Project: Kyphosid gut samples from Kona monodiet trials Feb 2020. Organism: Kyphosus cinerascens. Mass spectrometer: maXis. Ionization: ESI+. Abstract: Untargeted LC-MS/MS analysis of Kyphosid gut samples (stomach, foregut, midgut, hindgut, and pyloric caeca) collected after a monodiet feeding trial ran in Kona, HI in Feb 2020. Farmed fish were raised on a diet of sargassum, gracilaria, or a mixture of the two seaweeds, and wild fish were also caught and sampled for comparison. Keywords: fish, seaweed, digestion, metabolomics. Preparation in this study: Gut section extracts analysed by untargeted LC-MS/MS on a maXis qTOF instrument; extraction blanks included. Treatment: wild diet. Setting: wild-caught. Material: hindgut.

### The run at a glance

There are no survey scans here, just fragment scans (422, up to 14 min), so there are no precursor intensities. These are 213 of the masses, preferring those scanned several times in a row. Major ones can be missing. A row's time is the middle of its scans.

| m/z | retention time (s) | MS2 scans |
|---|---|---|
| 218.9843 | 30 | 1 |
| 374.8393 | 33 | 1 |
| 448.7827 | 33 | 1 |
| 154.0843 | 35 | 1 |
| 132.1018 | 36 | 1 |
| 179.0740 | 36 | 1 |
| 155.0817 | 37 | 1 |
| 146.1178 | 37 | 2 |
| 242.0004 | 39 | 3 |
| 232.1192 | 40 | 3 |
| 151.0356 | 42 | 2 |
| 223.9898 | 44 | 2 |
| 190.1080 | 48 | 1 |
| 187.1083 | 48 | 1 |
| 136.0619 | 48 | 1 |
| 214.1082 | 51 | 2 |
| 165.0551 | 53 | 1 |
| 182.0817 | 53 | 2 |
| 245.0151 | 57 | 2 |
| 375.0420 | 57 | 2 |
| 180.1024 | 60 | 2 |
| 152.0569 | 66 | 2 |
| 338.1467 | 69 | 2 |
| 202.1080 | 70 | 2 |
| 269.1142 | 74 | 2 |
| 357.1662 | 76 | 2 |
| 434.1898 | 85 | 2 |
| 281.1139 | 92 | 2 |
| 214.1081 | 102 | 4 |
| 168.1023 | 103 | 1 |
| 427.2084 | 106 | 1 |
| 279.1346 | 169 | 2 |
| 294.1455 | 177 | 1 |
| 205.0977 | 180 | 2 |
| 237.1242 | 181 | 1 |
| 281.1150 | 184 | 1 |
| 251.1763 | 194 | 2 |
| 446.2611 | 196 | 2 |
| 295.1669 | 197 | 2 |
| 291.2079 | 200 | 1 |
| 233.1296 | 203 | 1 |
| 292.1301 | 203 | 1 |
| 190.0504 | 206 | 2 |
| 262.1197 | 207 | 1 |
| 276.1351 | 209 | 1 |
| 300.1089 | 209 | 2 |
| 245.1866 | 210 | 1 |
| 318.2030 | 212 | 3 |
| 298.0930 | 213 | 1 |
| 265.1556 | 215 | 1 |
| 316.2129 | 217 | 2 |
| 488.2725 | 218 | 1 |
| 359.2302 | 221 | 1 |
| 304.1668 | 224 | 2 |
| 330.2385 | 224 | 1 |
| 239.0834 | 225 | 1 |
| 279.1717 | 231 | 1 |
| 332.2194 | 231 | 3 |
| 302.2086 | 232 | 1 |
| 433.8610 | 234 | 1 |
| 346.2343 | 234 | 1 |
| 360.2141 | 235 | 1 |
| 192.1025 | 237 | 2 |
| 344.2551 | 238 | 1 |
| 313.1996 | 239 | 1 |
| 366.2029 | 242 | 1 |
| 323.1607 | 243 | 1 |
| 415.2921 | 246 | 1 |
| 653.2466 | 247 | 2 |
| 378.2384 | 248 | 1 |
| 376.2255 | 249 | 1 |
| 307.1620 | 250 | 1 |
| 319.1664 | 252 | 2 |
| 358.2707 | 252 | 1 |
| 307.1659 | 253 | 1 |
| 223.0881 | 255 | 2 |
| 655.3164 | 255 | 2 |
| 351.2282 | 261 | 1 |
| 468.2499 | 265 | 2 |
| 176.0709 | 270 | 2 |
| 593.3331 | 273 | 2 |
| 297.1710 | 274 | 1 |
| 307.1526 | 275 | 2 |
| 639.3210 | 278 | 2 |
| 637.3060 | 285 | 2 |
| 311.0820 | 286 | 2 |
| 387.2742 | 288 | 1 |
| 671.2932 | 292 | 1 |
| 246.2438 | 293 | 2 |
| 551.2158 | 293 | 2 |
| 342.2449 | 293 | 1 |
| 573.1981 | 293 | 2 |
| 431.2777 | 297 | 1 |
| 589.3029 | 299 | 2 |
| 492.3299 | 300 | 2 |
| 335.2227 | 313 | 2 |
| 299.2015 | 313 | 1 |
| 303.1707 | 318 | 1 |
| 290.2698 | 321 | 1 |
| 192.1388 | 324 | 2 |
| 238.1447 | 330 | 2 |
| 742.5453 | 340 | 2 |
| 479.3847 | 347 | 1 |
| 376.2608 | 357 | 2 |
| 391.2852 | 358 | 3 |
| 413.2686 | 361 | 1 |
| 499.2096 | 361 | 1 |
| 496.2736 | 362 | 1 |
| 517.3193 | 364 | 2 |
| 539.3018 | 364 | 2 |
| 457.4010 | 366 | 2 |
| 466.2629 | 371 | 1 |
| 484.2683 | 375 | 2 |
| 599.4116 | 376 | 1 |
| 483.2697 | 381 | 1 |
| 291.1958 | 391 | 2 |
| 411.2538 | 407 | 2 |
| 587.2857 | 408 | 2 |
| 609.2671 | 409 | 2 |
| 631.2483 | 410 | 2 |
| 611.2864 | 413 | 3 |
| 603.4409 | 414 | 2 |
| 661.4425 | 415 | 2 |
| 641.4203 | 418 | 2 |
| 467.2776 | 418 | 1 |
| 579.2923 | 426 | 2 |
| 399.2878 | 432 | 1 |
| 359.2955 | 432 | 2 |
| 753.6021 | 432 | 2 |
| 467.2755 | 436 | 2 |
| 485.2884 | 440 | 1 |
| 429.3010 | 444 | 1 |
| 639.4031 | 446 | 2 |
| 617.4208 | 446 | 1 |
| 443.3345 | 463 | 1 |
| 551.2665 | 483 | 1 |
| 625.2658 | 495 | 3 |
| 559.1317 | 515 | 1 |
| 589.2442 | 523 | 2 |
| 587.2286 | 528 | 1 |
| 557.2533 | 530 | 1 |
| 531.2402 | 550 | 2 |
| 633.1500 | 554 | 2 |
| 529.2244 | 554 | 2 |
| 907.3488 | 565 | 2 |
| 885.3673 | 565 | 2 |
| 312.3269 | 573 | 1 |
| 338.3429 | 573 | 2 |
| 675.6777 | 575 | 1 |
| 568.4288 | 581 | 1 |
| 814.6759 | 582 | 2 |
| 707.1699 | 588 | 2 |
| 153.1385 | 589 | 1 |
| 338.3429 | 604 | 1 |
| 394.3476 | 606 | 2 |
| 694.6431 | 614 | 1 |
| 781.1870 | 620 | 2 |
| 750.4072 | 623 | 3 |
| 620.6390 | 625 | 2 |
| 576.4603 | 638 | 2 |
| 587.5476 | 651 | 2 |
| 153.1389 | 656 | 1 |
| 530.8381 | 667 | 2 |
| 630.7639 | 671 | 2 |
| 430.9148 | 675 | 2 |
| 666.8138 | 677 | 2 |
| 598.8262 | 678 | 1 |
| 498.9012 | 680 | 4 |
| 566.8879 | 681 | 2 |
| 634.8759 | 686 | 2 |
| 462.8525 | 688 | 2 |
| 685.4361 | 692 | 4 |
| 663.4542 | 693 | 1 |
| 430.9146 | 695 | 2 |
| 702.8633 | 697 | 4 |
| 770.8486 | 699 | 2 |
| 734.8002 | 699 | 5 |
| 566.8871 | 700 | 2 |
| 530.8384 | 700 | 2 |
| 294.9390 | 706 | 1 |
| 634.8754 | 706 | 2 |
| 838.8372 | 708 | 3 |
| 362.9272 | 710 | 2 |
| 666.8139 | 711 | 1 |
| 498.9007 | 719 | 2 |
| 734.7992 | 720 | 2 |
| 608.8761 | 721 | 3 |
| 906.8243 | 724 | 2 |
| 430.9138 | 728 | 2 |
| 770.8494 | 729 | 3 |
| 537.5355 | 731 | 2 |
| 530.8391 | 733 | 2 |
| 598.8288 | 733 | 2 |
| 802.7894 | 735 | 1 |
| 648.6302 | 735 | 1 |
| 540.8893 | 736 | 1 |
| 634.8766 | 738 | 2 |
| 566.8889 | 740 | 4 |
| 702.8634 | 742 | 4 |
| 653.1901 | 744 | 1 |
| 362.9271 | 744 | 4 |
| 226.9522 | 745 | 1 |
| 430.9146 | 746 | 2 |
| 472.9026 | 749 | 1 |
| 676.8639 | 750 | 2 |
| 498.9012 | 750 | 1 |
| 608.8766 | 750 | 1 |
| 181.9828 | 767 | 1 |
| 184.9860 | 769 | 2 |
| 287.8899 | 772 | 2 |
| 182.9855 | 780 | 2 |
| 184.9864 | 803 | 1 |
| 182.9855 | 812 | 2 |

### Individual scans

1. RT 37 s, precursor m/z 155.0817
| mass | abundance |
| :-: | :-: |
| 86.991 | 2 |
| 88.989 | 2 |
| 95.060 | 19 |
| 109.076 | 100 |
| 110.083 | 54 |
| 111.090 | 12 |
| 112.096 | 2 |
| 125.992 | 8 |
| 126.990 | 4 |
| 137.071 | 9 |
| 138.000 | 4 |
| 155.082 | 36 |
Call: [M+NH4]+ of C7H7NO2; best candidate, uncertain: Trigonelline, C[n+]1cccc(C(=O)[O-])c1. This ion alone may not settle the call.
Peaks: m/z 155.082 precursor; m/z 137.071 C7H9N2O+ loss of H2O; m/z 109.076 C6H9N2+ loss of CH2O2; m/z 95.060 C5H7N2+ loss of C2H4O2

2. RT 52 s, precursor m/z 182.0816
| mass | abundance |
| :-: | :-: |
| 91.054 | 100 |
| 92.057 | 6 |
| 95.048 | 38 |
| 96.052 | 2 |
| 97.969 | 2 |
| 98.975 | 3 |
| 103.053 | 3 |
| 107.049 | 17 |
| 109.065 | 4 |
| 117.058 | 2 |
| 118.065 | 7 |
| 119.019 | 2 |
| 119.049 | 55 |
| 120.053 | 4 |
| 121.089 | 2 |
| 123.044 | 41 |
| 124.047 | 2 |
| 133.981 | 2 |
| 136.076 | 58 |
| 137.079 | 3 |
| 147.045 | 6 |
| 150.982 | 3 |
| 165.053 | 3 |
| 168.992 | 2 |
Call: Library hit: Tyrosine; C9H11NO3; [M+H]+; NC(Cc1ccc(O)cc1)C(=O)O. Isomers are not excluded.
Peaks: m/z 147.045 C9H7O2+ loss of H2O + NH3; m/z 136.076 C8H10NO+ tyrosine immonium; m/z 123.044 C7H7O2+ loss of C2H5NO; m/z 119.049 C8H7O+ loss of CH5NO2; m/z 118.065 C8H8N+ loss of CH2O2 + H2O; m/z 109.065 C7H9O+ from *Cc1ccc(O)cc1; m/z 107.049 C7H7O+ hydroxybenzyl; m/z 103.053 C8H7+ loss of CH5NO3; m/z 95.048 C6H7O+ from *c1ccc(O)cc1; m/z 91.054 C7H7+ benzyl/tropylium

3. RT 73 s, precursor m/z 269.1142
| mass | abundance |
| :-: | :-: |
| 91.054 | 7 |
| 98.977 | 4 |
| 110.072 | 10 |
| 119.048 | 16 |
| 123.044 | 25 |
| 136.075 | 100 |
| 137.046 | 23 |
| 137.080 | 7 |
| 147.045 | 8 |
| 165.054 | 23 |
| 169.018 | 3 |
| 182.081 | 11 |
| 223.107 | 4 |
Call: Tentatively Ser-Tyr, NC(CO)C(=O)NC(Cc1ccc(O)cc1)C(=O)O or a related isomer (C12H16N2O5, [M+H]+).
Peaks: m/z 223.107 C11H15N2O3+ loss of CH2O2; m/z 182.081 C9H12NO3+ loss of C3H5NO2; m/z 165.054 C9H9O3+ loss of C3H8N2O2; m/z 147.045 C9H7O2+ loss of C3H10N2O3; m/z 136.075 C8H10NO+ loss of C4H7NO4; m/z 123.044 C7H7O2+ loss of C5H10N2O3; m/z 91.054 C7H7+ loss of C5H10N2O5

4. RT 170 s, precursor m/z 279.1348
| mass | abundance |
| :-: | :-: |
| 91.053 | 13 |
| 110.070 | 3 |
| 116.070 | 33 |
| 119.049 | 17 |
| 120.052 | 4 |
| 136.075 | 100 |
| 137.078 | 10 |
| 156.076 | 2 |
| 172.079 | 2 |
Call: tyrosyl-proline, NC(Cc1ccc(O)cc1)C(=O)N1CCCC1C(=O)O or a close isomer (C14H18N2O4, [M+H]+).
Peaks: m/z 136.075 C8H10NO+ loss of C6H9NO3; m/z 119.049 C8H7O+ loss of C6H12N2O3; m/z 116.070 C5H10NO2+ loss of C9H9NO2

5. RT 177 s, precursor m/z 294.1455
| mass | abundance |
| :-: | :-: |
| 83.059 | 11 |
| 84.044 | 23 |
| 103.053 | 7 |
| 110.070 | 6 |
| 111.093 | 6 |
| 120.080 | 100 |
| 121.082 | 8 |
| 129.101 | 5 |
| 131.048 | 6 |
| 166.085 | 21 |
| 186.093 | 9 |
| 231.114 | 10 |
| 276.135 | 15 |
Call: [M+H]+ of C14H19N3O4; probably Gln-Phe, NC(=O)CCC(N)C(=O)NC(Cc1ccccc1)C(=O)O or a near isomer.
Peaks: m/z 276.135 C14H18N3O3+ loss of H2O; m/z 166.085 C9H12NO2+ loss of C5H8N2O2; m/z 131.048 C9H7O+ loss of C5H13N3O3; m/z 120.080 C8H10N+ loss of C6H10N2O4; m/z 84.044 C4H6NO+

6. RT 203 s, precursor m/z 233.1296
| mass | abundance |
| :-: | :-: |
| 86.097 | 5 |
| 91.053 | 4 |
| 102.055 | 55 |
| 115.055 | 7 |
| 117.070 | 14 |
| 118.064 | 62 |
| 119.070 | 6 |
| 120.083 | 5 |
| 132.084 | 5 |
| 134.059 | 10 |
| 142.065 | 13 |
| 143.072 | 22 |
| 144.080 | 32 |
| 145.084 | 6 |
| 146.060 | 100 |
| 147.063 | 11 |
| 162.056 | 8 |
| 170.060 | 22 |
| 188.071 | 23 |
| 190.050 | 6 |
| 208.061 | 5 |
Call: [M+H]+ of C13H16N2O2; best candidate, uncertain: 2-(dimethylamino)-3-(1H-indol-3-yl)propanoic acid, CN(C)C(Cc1c[nH]c2ccccc12)C(=O)O.
Candidates for C13H16N2O2 [M+H]+, with the chance of each: 2-(dimethylamino)-3-(1H-indol-3-yl)propanoic acid, CN(C)C(Cc1c[nH]c2ccccc12)C(=O)O, p=63%; other, p=37%
Peaks: m/z 188.071 C11H10NO2+ loss of C2H7N; m/z 170.060 C11H8NO+; m/z 146.060 C9H8NO+ loss of C4H9NO; m/z 143.072 C10H9N+•; m/z 142.065 C10H8N+ loss of C3H9NO2; m/z 118.064 C8H8N+ loss of C5H9NO2; m/z 117.070 C9H9+ loss of C4H8N2O2; m/z 115.055 C9H7+ loss of C4H10N2O2; m/z 102.055 C4H8NO2+ loss of C9H9N; m/z 91.053 C7H7+ loss of C6H10N2O2; m/z 86.097 C5H12N+ loss of C8H5NO2

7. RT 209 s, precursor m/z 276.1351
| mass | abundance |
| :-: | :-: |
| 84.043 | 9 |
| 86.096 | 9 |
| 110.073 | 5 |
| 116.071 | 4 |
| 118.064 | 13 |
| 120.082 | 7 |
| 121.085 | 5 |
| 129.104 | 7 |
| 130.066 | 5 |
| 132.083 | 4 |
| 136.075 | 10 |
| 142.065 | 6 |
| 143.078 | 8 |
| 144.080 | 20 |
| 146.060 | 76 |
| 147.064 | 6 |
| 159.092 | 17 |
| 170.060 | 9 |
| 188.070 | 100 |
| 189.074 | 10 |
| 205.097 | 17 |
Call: [M+H]+ of C14H17N3O3; probably Alanyl-tryptophan, CC(N)C(=O)NC(Cc1c[nH]c2ccccc12)C(=O)O or a near isomer.
Peaks: m/z 205.097 C11H13N2O2+ loss of C3H5NO; m/z 188.070 C11H10NO2+ loss of C3H8N2O; m/z 170.060 C11H8NO+ loss of C3H10N2O2; m/z 159.092 C10H11N2+ loss of C4H7NO3; m/z 146.060 C9H8NO+ loss of C5H10N2O2; m/z 144.080 C10H10N+ loss of C4H8N2O3; m/z 142.065 C10H8N+ loss of C4H10N2O3; m/z 136.075 C8H10NO+ loss of C6H8N2O2; m/z 121.085 C5H13O3+ loss of C9H5N3; m/z 116.071 C5H10NO2+ loss of C9H8N2O; m/z 86.096 C5H12N+ loss of C9H6N2O3

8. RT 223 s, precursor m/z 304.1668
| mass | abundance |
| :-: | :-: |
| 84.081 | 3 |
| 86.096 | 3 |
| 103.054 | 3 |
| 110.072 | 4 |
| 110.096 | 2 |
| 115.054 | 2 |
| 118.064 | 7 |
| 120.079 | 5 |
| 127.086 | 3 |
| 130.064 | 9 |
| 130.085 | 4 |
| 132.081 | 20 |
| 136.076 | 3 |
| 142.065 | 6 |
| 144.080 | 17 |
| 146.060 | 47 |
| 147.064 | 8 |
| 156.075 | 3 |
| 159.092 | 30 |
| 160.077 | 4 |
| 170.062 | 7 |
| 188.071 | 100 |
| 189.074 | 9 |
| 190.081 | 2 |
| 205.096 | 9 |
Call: Tentatively Val-trp, CC(C)C(N)C(=O)NC(Cc1c[nH]c2ccccc12)C(=O)O or a related isomer (C16H21N3O3, [M+H]+). Class: Carboxylic acids and derivatives.
Peaks: m/z 205.096 C11H13N2O2+ loss of C5H9NO; m/z 188.071 C11H10NO2+ loss of C5H12N2O; m/z 159.092 C10H11N2+ loss of C6H11NO3; m/z 146.060 C9H8NO+ loss of C7H14N2O2; m/z 144.080 C10H10N+ loss of C6H12N2O3; m/z 142.065 C10H8N+ loss of C6H14N2O3; m/z 132.081 C9H10N+ loss of C7H12N2O3; m/z 130.064 C9H8N+ loss of C7H14N2O3; m/z 118.064 C8H8N+ loss of C8H14N2O3

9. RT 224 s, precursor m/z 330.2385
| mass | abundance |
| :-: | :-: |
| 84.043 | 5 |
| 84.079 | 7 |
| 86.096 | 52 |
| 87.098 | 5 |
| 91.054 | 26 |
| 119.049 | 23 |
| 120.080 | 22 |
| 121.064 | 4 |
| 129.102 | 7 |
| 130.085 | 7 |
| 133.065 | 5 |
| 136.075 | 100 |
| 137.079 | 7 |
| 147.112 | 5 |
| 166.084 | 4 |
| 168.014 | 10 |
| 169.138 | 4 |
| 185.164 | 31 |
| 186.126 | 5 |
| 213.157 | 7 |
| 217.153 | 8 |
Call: Tentatively Ile-Val-Val, CCC(C)C(N)C(=O)NC(C(=O)NC(C(=O)O)C(C)C)C(C)C or a related isomer (C16H31N3O4, [M+H]+).
Candidates for C16H31N3O4 [M+H]+, with the chance of each: Ile-Val-Val, CCC(C)C(N)C(=O)NC(C(=O)NC(C(=O)O)C(C)C)C(C)C, p=17%; Leu-Val-Val, CC(C)CC(N)C(=O)NC(C(=O)NC(C(=O)O)C(C)C)C(C)C, p=9%; Val-Leu-Val, CC(C)CC(NC(=O)C(N)C(C)C)C(=O)NC(C(=O)O)C(C)C, p=3%; other, p=71%
Peaks: m/z 185.164 C10H21N2O+ loss of C6H11NO3; m/z 147.112 C6H15N2O2+ loss of C10H17NO2; m/z 136.075 C8H10NO+; m/z 133.065 C9H9O+; m/z 130.085 C6H12NO2+; m/z 129.102 C6H13N2O+; m/z 121.064 C8H9O+; m/z 120.080 C8H10N+; m/z 119.049 C8H7O+; m/z 91.054 C7H7+; m/z 86.096 C5H12N+

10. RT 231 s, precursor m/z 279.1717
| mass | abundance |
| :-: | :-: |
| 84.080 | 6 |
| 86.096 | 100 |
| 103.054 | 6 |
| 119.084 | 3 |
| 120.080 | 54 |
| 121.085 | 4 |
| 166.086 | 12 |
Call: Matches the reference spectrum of H-Leu-Phe-OH. Formula C15H22N2O3, ion [M+H]+, structure CC(C)CC(N)C(=O)NC(Cc1ccccc1)C(=O)O. No standard was run, so an isomer is possible.
Peaks: m/z 166.086 C9H12NO2+ loss of C6H11NO; m/z 120.080 C8H10N+ loss of C7H13NO3; m/z 103.054 C8H7+ loss of C7H16N2O3; m/z 86.096 C5H12N+ loss of C10H11NO3; m/z 84.080 C5H10N+ loss of C10H13NO3

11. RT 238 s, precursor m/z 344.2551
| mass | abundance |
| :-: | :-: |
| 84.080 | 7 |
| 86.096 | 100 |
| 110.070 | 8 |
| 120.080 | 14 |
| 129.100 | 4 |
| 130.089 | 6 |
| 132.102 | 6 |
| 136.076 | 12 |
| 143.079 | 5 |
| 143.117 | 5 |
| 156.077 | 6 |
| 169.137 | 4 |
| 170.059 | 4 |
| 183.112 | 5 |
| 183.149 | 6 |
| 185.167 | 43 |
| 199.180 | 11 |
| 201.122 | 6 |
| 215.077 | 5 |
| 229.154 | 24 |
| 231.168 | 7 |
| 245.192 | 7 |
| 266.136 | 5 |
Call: Tentatively Leu-Val-Ile, CCC(C)C(NC(=O)C(NC(=O)C(N)CC(C)C)C(C)C)C(=O)O or a related isomer (C17H33N3O4, [M+H]+).
Peaks: m/z 229.154 C11H21N2O3+ loss of C6H13NO; m/z 199.180 C11H23N2O+ loss of C6H11NO3; m/z 183.149 C10H19N2O+ loss of C7H15NO3; m/z 183.112 C9H15N2O2+ loss of C8H19NO2; m/z 170.059 C11H8NO+; m/z 156.077 C6H10N3O2+ loss of C11H24O2; m/z 143.117 C7H15N2O+; m/z 136.076 C8H10NO+; m/z 132.102 C6H14NO2+; m/z 120.080 C8H10N+; m/z 110.070 C5H8N3+; m/z 86.096 C5H12N+; m/z 84.080 C5H10N+

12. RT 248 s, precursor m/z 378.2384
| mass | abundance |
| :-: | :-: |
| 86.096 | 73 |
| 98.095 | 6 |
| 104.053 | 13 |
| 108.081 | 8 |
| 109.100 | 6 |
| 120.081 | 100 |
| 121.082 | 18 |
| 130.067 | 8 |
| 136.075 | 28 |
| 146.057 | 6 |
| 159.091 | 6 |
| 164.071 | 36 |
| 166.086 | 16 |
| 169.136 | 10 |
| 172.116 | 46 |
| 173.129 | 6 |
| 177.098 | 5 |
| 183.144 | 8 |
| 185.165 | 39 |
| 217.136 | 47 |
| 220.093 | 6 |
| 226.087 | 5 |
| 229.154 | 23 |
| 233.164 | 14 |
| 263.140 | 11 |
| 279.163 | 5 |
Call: Tentatively Val-Leu-Phe, CC(C)CC(NC(=O)C(N)C(C)C)C(=O)NC(Cc1ccccc1)C(=O)O or a related isomer (C20H31N3O4, [M+H]+). Class: Polypeptides.
Peaks: m/z 263.140 C17H17N3+•; m/z 233.164 C14H21N2O+ loss of C6H11NO3; m/z 229.154 C11H21N2O3+ loss of C9H11NO; m/z 185.165 C10H21N2O+ loss of C10H11NO3; m/z 166.086 C9H12NO2+; m/z 164.071 C9H10NO2+; m/z 159.091 C10H11N2+; m/z 136.075 C8H10NO+; m/z 120.081 C8H10N+; m/z 108.081 C7H10N+; m/z 86.096 C5H12N+

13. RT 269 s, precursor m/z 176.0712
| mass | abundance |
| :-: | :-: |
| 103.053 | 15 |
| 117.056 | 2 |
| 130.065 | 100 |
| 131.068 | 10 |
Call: Likely Indole-3-acetic acid, O=C(O)Cc1c[nH]c2ccccc12 (C10H9NO2, [M+H]+).
Candidates for C10H9NO2 [M+H]+, with the chance of each: Indole-3-acetic acid, O=C(O)Cc1c[nH]c2ccccc12, p=71%; other, p=29%
Peaks: m/z 130.065 C9H8N+ indolylmethyl (quinolinium); m/z 103.053 C8H7+ loss of C2H3NO2

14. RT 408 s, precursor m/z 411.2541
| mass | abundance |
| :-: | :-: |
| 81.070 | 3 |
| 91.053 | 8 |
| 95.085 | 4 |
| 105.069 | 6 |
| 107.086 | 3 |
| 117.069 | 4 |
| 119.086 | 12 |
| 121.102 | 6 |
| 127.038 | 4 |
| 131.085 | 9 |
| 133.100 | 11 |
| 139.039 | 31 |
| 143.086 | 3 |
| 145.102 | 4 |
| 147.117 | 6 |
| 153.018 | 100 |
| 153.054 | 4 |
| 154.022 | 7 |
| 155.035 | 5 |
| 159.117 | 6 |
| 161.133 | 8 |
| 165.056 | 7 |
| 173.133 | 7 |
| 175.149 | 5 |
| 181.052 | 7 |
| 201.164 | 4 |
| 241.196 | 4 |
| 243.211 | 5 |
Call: Tentatively CCC=CCC=CCC=CCC=CCC=CCCCC(=O)c1c(O)cc(O)cc1O or a related isomer (C26H34O4, [M+H]+).
Candidates, with the chance of each: CCC=CCC=CCC=CCC=CCC=CCCCC(=O)c1c(O)cc(O)cc1O as [M+H]+, p=37%; CCCC(O)CC=CCC=CCC=CCC=CCCCC(=O)c1c(O)cc(O)cc1O as [M+H-H2O]+, p=3%; other, p=60%
Peaks: m/z 243.211 C18H27+ loss of C8H8O4; m/z 201.164 C15H21+; m/z 175.149 C13H19+; m/z 173.133 C13H17+; m/z 161.133 C12H17+; m/z 159.117 C12H15+; m/z 155.035 C7H7O4+; m/z 153.054 C8H9O3+; m/z 153.018 C7H5O4+; m/z 147.117 C11H15+; m/z 145.102 C11H13+; m/z 139.039 C7H7O3+; m/z 133.100 C10H13+; m/z 131.085 C10H11+; m/z 121.102 C9H13+; m/z 119.086 C9H11+; m/z 105.069 C8H9+; m/z 91.053 C7H7+

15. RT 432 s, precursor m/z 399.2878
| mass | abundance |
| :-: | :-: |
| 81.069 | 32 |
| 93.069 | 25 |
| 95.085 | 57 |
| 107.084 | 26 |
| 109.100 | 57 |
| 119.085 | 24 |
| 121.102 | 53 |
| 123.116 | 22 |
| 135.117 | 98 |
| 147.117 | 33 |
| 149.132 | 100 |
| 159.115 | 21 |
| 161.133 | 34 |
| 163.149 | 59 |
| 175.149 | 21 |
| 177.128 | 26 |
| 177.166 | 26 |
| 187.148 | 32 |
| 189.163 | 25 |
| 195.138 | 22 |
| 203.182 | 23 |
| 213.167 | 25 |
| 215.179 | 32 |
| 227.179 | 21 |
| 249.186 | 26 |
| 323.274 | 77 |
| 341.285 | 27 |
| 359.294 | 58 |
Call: [M+Na]+, C24H40O3, CC(CCC(=O)O)C1CCC2C3CCC4CC(O)CCC4(C)C3CCC12C, Lithocholic acid [level 2] Isomers are not excluded.
Peaks: m/z 359.294 C24H39O2+ loss of HNaO; m/z 341.285 C24H37O+; m/z 323.274 C24H35+; m/z 249.186 C16H25O2+ loss of C8H15NaO; m/z 227.179 C17H23+; m/z 215.179 C16H23+ loss of C8H17NaO3; m/z 195.138 C12H19O2+; m/z 189.163 C14H21+; m/z 187.148 C14H19+; m/z 177.128 C12H17O+; m/z 175.149 C13H19+; m/z 149.132 C11H17+; m/z 147.117 C11H15+; m/z 135.117 C10H15+; m/z 123.116 C9H15+; m/z 121.102 C9H13+; m/z 119.085 C9H11+; m/z 109.100 C8H13+; m/z 95.085 C7H11+

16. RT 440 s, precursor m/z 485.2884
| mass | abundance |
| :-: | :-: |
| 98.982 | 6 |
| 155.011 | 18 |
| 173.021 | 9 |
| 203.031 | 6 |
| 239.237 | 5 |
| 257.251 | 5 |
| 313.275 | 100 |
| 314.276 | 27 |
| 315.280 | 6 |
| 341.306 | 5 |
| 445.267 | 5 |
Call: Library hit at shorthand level: LPG 16:0 | C22H45O9P | [M+H]+. The spectrum gives chain length, not branching or attachment site.
Peaks: m/z 313.275 C19H37O3+ loss of C3H9O6P; m/z 239.237 C16H31O+; m/z 173.021 C3H10O6P+; m/z 155.011 C3H8O5P+

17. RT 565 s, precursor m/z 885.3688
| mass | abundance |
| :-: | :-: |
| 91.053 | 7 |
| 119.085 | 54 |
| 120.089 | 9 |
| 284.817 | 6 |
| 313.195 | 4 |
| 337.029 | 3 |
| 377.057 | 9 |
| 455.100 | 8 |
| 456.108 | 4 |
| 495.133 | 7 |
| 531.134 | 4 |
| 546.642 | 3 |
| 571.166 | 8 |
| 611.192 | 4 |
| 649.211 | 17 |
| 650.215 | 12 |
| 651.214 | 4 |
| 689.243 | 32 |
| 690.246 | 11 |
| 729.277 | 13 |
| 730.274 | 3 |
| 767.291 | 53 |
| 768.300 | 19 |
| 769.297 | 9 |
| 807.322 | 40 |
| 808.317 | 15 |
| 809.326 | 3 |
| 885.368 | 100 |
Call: [M+H]+ of C53H58O8P2; best candidate, uncertain: CC(C)(c1ccccc1)c1ccc(OP2(=O)OCC3(CO2)COP(=O)(Oc2ccc(C(C)(C)c4ccccc4)cc2C(C)(C)c2ccccc2)OC3)c(C(C)(C)c2ccccc2)c1.
Candidates for C53H58O8P2 [M+H]+, with the chance of each: CC(C)(c1ccccc1)c1ccc(OP2(=O)OCC3(CO2)COP(=O)(Oc2ccc(C(C)(C)c4ccccc4)cc2C(C)(C)c2ccccc2)OC3)c(C(C)(C)c2ccccc2)c1, p=55%; other, p=45%
Peaks: m/z 885.368 precursor; m/z 807.322 C47H53O8P2+ loss of C6H6; m/z 650.215 C42H36O3P2+•; m/z 611.192 C39H33O3P2+; m/z 377.057 C21H14O5P+; m/z 313.195 C24H25+; m/z 119.085 C9H11+; m/z 91.053 C7H7+

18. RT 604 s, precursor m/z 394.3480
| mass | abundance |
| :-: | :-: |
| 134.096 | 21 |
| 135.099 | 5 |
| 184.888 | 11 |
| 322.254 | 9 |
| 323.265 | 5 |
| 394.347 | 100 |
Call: Likely DODPA, CC(C)(C)CC(C)(C)c1ccc(Nc2ccc(C(C)(C)CC(C)(C)C)cc2)cc1 (C28H43N, [M+H]+).
Candidates for C28H43N [M+H]+, with the chance of each: DODPA, CC(C)(C)CC(C)(C)c1ccc(Nc2ccc(C(C)(C)CC(C)(C)C)cc2)cc1, p=77%; CCC(C)CC(C)(C)c1ccc(Nc2ccc(C(C)(C)CC(C)(C)C)cc2)cc1, p=6%; other, p=17%
Peaks: m/z 394.347 precursor; m/z 322.254 C23H32N+ from *C(C)(C)c1ccc(Nc2ccc(C(C)(C)CC(C)(C)C)cc2)cc1; m/z 134.096 C9H12N+

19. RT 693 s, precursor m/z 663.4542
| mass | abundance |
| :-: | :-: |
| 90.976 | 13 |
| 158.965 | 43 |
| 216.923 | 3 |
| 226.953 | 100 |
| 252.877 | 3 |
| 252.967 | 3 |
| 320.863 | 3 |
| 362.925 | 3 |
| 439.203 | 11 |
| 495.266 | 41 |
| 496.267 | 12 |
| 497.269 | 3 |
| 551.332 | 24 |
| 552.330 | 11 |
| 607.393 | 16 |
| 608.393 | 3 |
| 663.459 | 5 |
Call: [M+H]+ of C42H63O4P; best candidate, uncertain: Tris(2,4-di-tert-butylphenyl)phosphate, CC(C)(C)c1ccc(OP(=O)(Oc2ccc(C(C)(C)C)cc2C(C)(C)C)Oc2ccc(C(C)(C)C)cc2C(C)(C)C)c(C(C)(C)C)c1. Much of the strong signal is not assigned to this ion.

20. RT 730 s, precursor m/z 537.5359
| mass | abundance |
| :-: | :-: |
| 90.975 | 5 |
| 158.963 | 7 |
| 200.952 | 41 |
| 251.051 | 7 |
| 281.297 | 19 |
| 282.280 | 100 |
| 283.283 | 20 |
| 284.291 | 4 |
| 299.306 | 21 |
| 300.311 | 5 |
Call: Tentatively N-[2-(hexadecanoylamino)ethyl]hexadecanamide, CCCCCCCCCCCCCCCC(=O)NCCNC(=O)CCCCCCCCCCCCCCC or a related isomer (C34H68N2O2, [M+H]+). A better scan would help confirm this.
Peaks: m/z 299.306 C18H39N2O+; m/z 282.280 C18H36NO+

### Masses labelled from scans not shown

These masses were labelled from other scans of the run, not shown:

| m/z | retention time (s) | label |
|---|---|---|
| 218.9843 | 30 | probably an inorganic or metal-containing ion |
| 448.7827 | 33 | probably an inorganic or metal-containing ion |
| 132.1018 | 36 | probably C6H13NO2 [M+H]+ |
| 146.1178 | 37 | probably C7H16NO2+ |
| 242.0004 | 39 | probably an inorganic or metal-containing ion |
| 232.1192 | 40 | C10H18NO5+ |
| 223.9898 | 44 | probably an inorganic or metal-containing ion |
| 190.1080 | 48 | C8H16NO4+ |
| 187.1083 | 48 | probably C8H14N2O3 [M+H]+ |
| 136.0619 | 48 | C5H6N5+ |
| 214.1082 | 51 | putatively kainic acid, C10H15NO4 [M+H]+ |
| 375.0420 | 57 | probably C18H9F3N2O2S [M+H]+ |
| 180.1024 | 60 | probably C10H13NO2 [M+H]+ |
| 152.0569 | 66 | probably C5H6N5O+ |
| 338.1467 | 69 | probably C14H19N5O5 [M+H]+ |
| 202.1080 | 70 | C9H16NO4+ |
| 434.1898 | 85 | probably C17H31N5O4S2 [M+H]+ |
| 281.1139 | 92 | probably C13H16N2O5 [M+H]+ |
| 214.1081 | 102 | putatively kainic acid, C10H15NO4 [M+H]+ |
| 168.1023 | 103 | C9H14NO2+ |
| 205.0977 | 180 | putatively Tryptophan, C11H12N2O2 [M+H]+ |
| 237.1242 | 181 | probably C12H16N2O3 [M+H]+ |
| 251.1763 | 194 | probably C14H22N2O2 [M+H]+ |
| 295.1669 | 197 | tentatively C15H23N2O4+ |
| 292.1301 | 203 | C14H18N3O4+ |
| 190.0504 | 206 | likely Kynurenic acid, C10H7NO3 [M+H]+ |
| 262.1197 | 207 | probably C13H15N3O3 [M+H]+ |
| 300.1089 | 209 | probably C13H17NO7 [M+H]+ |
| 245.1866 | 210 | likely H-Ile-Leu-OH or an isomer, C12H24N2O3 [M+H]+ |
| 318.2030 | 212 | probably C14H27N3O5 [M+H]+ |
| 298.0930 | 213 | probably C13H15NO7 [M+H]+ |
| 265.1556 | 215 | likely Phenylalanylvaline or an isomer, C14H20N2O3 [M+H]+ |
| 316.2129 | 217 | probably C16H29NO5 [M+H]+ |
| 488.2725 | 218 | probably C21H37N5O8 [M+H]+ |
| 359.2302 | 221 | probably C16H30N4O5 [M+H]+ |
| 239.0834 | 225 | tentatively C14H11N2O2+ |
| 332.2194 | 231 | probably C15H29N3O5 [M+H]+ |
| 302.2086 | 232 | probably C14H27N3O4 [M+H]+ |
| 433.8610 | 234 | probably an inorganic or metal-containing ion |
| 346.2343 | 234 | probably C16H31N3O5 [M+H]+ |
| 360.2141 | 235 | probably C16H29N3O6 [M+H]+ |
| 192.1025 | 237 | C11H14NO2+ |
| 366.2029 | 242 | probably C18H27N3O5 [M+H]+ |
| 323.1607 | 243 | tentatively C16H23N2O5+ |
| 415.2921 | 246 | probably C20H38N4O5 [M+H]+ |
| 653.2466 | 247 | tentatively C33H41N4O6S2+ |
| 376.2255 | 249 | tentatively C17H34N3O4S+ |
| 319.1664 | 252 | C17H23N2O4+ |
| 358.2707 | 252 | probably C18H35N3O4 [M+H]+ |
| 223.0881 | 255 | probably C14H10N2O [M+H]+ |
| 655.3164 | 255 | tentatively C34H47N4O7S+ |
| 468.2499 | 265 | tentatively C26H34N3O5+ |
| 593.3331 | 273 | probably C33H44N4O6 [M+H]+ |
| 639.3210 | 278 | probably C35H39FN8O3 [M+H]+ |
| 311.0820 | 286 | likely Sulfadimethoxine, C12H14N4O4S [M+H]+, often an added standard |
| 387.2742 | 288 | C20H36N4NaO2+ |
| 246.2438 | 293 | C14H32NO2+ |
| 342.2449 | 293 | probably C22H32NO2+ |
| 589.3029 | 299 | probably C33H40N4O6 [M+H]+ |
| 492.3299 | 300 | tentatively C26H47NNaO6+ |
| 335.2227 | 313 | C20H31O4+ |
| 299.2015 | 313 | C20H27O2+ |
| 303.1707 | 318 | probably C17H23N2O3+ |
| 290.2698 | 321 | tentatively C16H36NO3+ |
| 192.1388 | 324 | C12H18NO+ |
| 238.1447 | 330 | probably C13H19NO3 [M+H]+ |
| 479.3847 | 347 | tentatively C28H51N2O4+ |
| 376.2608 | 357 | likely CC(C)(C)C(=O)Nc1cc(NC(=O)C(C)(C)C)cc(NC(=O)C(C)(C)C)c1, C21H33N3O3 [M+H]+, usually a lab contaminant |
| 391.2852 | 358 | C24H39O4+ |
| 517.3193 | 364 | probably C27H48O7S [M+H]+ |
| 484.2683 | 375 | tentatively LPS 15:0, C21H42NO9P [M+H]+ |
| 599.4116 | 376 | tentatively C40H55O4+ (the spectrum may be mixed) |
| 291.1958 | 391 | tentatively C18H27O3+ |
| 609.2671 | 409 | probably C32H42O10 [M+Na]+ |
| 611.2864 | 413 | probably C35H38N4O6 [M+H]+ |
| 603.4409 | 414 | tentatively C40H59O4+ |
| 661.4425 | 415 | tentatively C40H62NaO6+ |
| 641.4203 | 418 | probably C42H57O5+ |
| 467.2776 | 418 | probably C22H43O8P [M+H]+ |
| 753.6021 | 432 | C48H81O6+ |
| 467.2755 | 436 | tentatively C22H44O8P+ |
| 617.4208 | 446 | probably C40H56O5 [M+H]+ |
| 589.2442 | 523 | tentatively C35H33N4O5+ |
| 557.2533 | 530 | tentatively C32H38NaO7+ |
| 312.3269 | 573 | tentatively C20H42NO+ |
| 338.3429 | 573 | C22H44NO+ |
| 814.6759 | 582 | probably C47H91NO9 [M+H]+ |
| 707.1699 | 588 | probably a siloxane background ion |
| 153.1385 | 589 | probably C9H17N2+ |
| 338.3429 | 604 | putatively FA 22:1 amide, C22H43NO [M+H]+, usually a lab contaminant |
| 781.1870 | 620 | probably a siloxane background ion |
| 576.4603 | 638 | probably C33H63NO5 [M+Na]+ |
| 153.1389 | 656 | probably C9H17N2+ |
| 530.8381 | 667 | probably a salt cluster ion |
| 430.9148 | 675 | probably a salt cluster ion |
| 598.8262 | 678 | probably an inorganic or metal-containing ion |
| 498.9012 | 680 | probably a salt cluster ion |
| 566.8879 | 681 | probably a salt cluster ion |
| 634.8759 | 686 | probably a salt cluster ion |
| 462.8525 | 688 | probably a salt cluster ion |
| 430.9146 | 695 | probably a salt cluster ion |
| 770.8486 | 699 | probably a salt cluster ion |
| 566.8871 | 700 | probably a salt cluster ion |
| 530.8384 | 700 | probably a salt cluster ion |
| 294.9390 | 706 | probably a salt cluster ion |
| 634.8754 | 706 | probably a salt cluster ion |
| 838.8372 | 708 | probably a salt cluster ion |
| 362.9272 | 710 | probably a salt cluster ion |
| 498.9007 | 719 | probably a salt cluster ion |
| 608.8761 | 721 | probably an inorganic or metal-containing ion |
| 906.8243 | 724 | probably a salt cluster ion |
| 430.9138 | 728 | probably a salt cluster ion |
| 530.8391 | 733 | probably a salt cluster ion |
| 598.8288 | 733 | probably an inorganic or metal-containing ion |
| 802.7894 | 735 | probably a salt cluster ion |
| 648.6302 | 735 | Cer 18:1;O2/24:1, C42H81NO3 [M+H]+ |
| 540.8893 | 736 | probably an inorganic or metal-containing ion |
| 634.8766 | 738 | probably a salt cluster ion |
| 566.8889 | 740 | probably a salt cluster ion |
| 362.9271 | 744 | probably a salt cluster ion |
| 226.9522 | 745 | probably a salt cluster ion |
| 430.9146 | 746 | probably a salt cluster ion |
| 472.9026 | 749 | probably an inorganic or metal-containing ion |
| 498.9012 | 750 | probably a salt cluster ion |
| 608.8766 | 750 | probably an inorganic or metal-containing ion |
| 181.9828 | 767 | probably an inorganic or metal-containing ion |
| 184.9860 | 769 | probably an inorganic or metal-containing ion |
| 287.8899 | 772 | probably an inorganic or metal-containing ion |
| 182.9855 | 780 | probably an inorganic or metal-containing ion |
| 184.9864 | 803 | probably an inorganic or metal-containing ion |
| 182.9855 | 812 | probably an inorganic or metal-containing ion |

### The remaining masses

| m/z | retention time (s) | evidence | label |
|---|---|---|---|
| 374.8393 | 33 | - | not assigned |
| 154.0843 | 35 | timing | probably [M+Na]+ of the molecule that gives 132.1018 (C6H13NO2) |
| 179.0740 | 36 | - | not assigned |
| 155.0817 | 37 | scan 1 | tentatively Trigonelline, C7H7NO2 [M+NH4]+ |
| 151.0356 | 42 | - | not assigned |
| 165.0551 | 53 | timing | probably [M+H-NH3]+ of the molecule that gives 182.0817 (putatively Tyrosine) |
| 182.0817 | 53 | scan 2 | putatively Tyrosine, C9H11NO3 [M+H]+ |
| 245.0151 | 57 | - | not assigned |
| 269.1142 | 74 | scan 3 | tentatively Ser-Tyr or an isomer, C12H16N2O5 [M+H]+ |
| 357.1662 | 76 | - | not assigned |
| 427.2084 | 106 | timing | probably [2M+H]+ of the molecule that gives 214.1081 (putatively kainic acid) |
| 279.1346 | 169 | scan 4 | tyrosyl-proline or an isomer, C14H18N2O4 [M+H]+ |
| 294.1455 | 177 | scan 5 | likely Gln-Phe or an isomer, C14H19N3O4 [M+H]+ |
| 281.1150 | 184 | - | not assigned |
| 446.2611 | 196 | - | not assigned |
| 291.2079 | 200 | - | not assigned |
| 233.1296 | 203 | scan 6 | tentatively 2-(dimethylamino)-3-(1H-indol-3-yl)propanoic acid, C13H16N2O2 [M+H]+ |
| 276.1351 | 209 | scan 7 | likely Alanyl-tryptophan or an isomer, C14H17N3O3 [M+H]+ |
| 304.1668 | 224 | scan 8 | tentatively Val-trp or an isomer, C16H21N3O3 [M+H]+ |
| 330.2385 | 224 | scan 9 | tentatively Ile-Val-Val or an isomer, C16H31N3O4 [M+H]+ |
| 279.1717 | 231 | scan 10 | putatively H-Leu-Phe-OH or an isomer, C15H22N2O3 [M+H]+ |
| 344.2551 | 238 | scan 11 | tentatively Leu-Val-Ile or an isomer, C17H33N3O4 [M+H]+ |
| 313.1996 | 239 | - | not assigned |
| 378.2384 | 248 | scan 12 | tentatively Val-Leu-Phe or an isomer, C20H31N3O4 [M+H]+ |
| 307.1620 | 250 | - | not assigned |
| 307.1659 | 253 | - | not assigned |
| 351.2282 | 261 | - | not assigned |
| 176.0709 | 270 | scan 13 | likely Indole-3-acetic acid, C10H9NO2 [M+H]+ |
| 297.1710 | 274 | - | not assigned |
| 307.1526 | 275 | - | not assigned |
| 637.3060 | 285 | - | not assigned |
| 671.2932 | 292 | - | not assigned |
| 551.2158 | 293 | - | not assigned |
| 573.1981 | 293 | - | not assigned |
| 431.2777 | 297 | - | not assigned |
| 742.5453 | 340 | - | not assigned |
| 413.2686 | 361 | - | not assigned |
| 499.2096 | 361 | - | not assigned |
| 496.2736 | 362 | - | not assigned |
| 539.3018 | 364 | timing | probably [M+Na]+ of the molecule that gives 517.3193 (C27H48O7S) |
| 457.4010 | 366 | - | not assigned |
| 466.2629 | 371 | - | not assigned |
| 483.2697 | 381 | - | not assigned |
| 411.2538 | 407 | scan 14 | tentatively CCC=CCC=CCC=CCC=CCC=CCCCC(=O)c1c(O)cc(O)cc1O or an isomer, C26H34O4 [M+H]+ |
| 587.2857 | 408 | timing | probably [M+H]+ of the molecule that gives 609.2671 (C32H42O10) |
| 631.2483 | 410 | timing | probably [M+2Na-H]+ of the molecule that gives 609.2671 (C32H42O10) |
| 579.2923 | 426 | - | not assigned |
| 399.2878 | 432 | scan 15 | putatively Lithocholic acid, C24H40O3 [M+Na]+ |
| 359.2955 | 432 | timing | probably [M+H-H2O]+ of the molecule that gives 399.2878 (putatively Lithocholic acid) |
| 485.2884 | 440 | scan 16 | putatively LPG 16:0, C22H45O9P [M+H]+ |
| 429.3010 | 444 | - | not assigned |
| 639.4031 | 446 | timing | probably [M+Na]+ of the molecule that gives 617.4208 (C40H56O5) |
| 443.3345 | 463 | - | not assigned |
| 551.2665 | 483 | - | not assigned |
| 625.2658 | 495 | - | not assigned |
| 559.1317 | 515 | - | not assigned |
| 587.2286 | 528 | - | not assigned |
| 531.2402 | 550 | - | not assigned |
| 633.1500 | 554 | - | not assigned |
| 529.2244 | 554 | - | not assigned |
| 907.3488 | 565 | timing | probably [M+Na]+ of the molecule that gives 885.3673 (C53H58O8P2), usually a lab contaminant |
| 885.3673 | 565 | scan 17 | tentatively CC(C)(c1ccccc1)c1ccc(OP2(=O)OCC3(CO2)COP(=O)(Oc2ccc(C(C)(C)c4ccccc4)cc2C(C)(C)c2ccccc2)OC3)c(C(C)(C)c2ccccc2)c1, C53H58O8P2 [M+H]+, usually a lab contaminant |
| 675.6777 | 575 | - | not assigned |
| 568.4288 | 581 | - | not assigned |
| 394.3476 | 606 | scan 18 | likely DODPA, C28H43N [M+H]+, usually a lab contaminant |
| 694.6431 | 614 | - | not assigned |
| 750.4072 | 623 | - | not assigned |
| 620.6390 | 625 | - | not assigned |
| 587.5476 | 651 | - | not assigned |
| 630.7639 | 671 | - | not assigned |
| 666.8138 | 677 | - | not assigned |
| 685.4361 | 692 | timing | probably [M+Na]+ of the molecule that gives 663.4542 (tentatively Tris(2,4-di-tert-butylphenyl)phosphate), usually a lab contaminant |
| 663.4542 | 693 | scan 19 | tentatively Tris(2,4-di-tert-butylphenyl)phosphate, C42H63O4P [M+H]+ (the spectrum may be mixed), usually a lab contaminant |
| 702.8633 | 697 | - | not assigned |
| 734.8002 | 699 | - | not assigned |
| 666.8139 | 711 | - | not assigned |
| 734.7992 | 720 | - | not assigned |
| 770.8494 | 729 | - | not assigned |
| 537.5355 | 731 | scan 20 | tentatively N-[2-(hexadecanoylamino)ethyl]hexadecanamide or an isomer, C34H68N2O2 [M+H]+, usually a lab contaminant |
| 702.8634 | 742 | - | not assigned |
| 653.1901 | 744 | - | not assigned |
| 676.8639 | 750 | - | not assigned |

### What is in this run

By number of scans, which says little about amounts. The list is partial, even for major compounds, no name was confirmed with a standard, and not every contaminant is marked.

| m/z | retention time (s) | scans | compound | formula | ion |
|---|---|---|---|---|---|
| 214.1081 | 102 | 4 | putatively kainic acid | C10H15NO4 | [M+H]+ |
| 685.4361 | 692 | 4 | tentatively Tris(2,4-di-tert-butylphenyl)phosphate (the spectrum may be mixed), usually a lab contaminant | C42H63O4P | probably [M+Na]+ |
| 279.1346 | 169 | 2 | tyrosyl-proline or an isomer | C14H18N2O4 | [M+H]+ |
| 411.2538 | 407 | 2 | tentatively CCC=CCC=CCC=CCC=CCC=CCCCC(=O)c1c(O)cc(O)cc1O or an isomer | C26H34O4 | [M+H]+ |
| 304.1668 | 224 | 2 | tentatively Val-trp or an isomer | C16H21N3O3 | [M+H]+ |
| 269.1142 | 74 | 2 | tentatively Ser-Tyr or an isomer | C12H16N2O5 | [M+H]+ |
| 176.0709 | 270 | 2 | likely Indole-3-acetic acid | C10H9NO2 | [M+H]+ |
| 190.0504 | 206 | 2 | likely Kynurenic acid | C10H7NO3 | [M+H]+ |
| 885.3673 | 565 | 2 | tentatively CC(C)(c1ccccc1)c1ccc(OP2(=O)OCC3(CO2)COP(=O)(Oc2ccc(C(C)(C)c4ccccc4)cc2C(C)(C)c2ccccc2)OC3)c(C(C)(C)c2ccccc2)c1, usually a lab contaminant | C53H58O8P2 | [M+H]+ |
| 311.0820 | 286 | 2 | likely Sulfadimethoxine, often an added standard | C12H14N4O4S | [M+H]+ |
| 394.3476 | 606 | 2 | likely DODPA, usually a lab contaminant | C28H43N | [M+H]+ |
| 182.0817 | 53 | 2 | putatively Tyrosine | C9H11NO3 | [M+H]+ |
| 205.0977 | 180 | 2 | putatively Tryptophan | C11H12N2O2 | [M+H]+ |
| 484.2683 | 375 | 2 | tentatively LPS 15:0 | C21H42NO9P | [M+H]+ |
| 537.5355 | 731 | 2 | tentatively N-[2-(hexadecanoylamino)ethyl]hexadecanamide or an isomer, usually a lab contaminant | C34H68N2O2 | [M+H]+ |
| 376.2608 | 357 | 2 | likely CC(C)(C)C(=O)Nc1cc(NC(=O)C(C)(C)C)cc(NC(=O)C(C)(C)C)c1, usually a lab contaminant | C21H33N3O3 | [M+H]+ |
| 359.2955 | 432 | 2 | putatively Lithocholic acid | C24H40O3 | probably [M+H-H2O]+ |
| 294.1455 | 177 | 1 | likely Gln-Phe or an isomer | C14H19N3O4 | [M+H]+ |
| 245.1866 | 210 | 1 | likely H-Ile-Leu-OH or an isomer | C12H24N2O3 | [M+H]+ |
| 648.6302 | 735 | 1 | Cer 18:1;O2/24:1 | C42H81NO3 | [M+H]+ |
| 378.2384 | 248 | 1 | tentatively Val-Leu-Phe or an isomer | C20H31N3O4 | [M+H]+ |
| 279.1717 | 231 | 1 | putatively H-Leu-Phe-OH or an isomer | C15H22N2O3 | [M+H]+ |
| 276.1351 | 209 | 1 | likely Alanyl-tryptophan or an isomer | C14H17N3O3 | [M+H]+ |
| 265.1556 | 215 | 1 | likely Phenylalanylvaline or an isomer | C14H20N2O3 | [M+H]+ |
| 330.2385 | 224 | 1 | tentatively Ile-Val-Val or an isomer | C16H31N3O4 | [M+H]+ |
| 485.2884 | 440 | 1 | putatively LPG 16:0 | C22H45O9P | [M+H]+ |
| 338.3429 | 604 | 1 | putatively FA 22:1 amide, usually a lab contaminant | C22H43NO | [M+H]+ |
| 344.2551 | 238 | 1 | tentatively Leu-Val-Ile or an isomer | C17H33N3O4 | [M+H]+ |
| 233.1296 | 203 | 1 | tentatively 2-(dimethylamino)-3-(1H-indol-3-yl)propanoic acid | C13H16N2O2 | [M+H]+ |
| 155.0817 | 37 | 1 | tentatively Trigonelline | C7H7NO2 | [M+NH4]+ |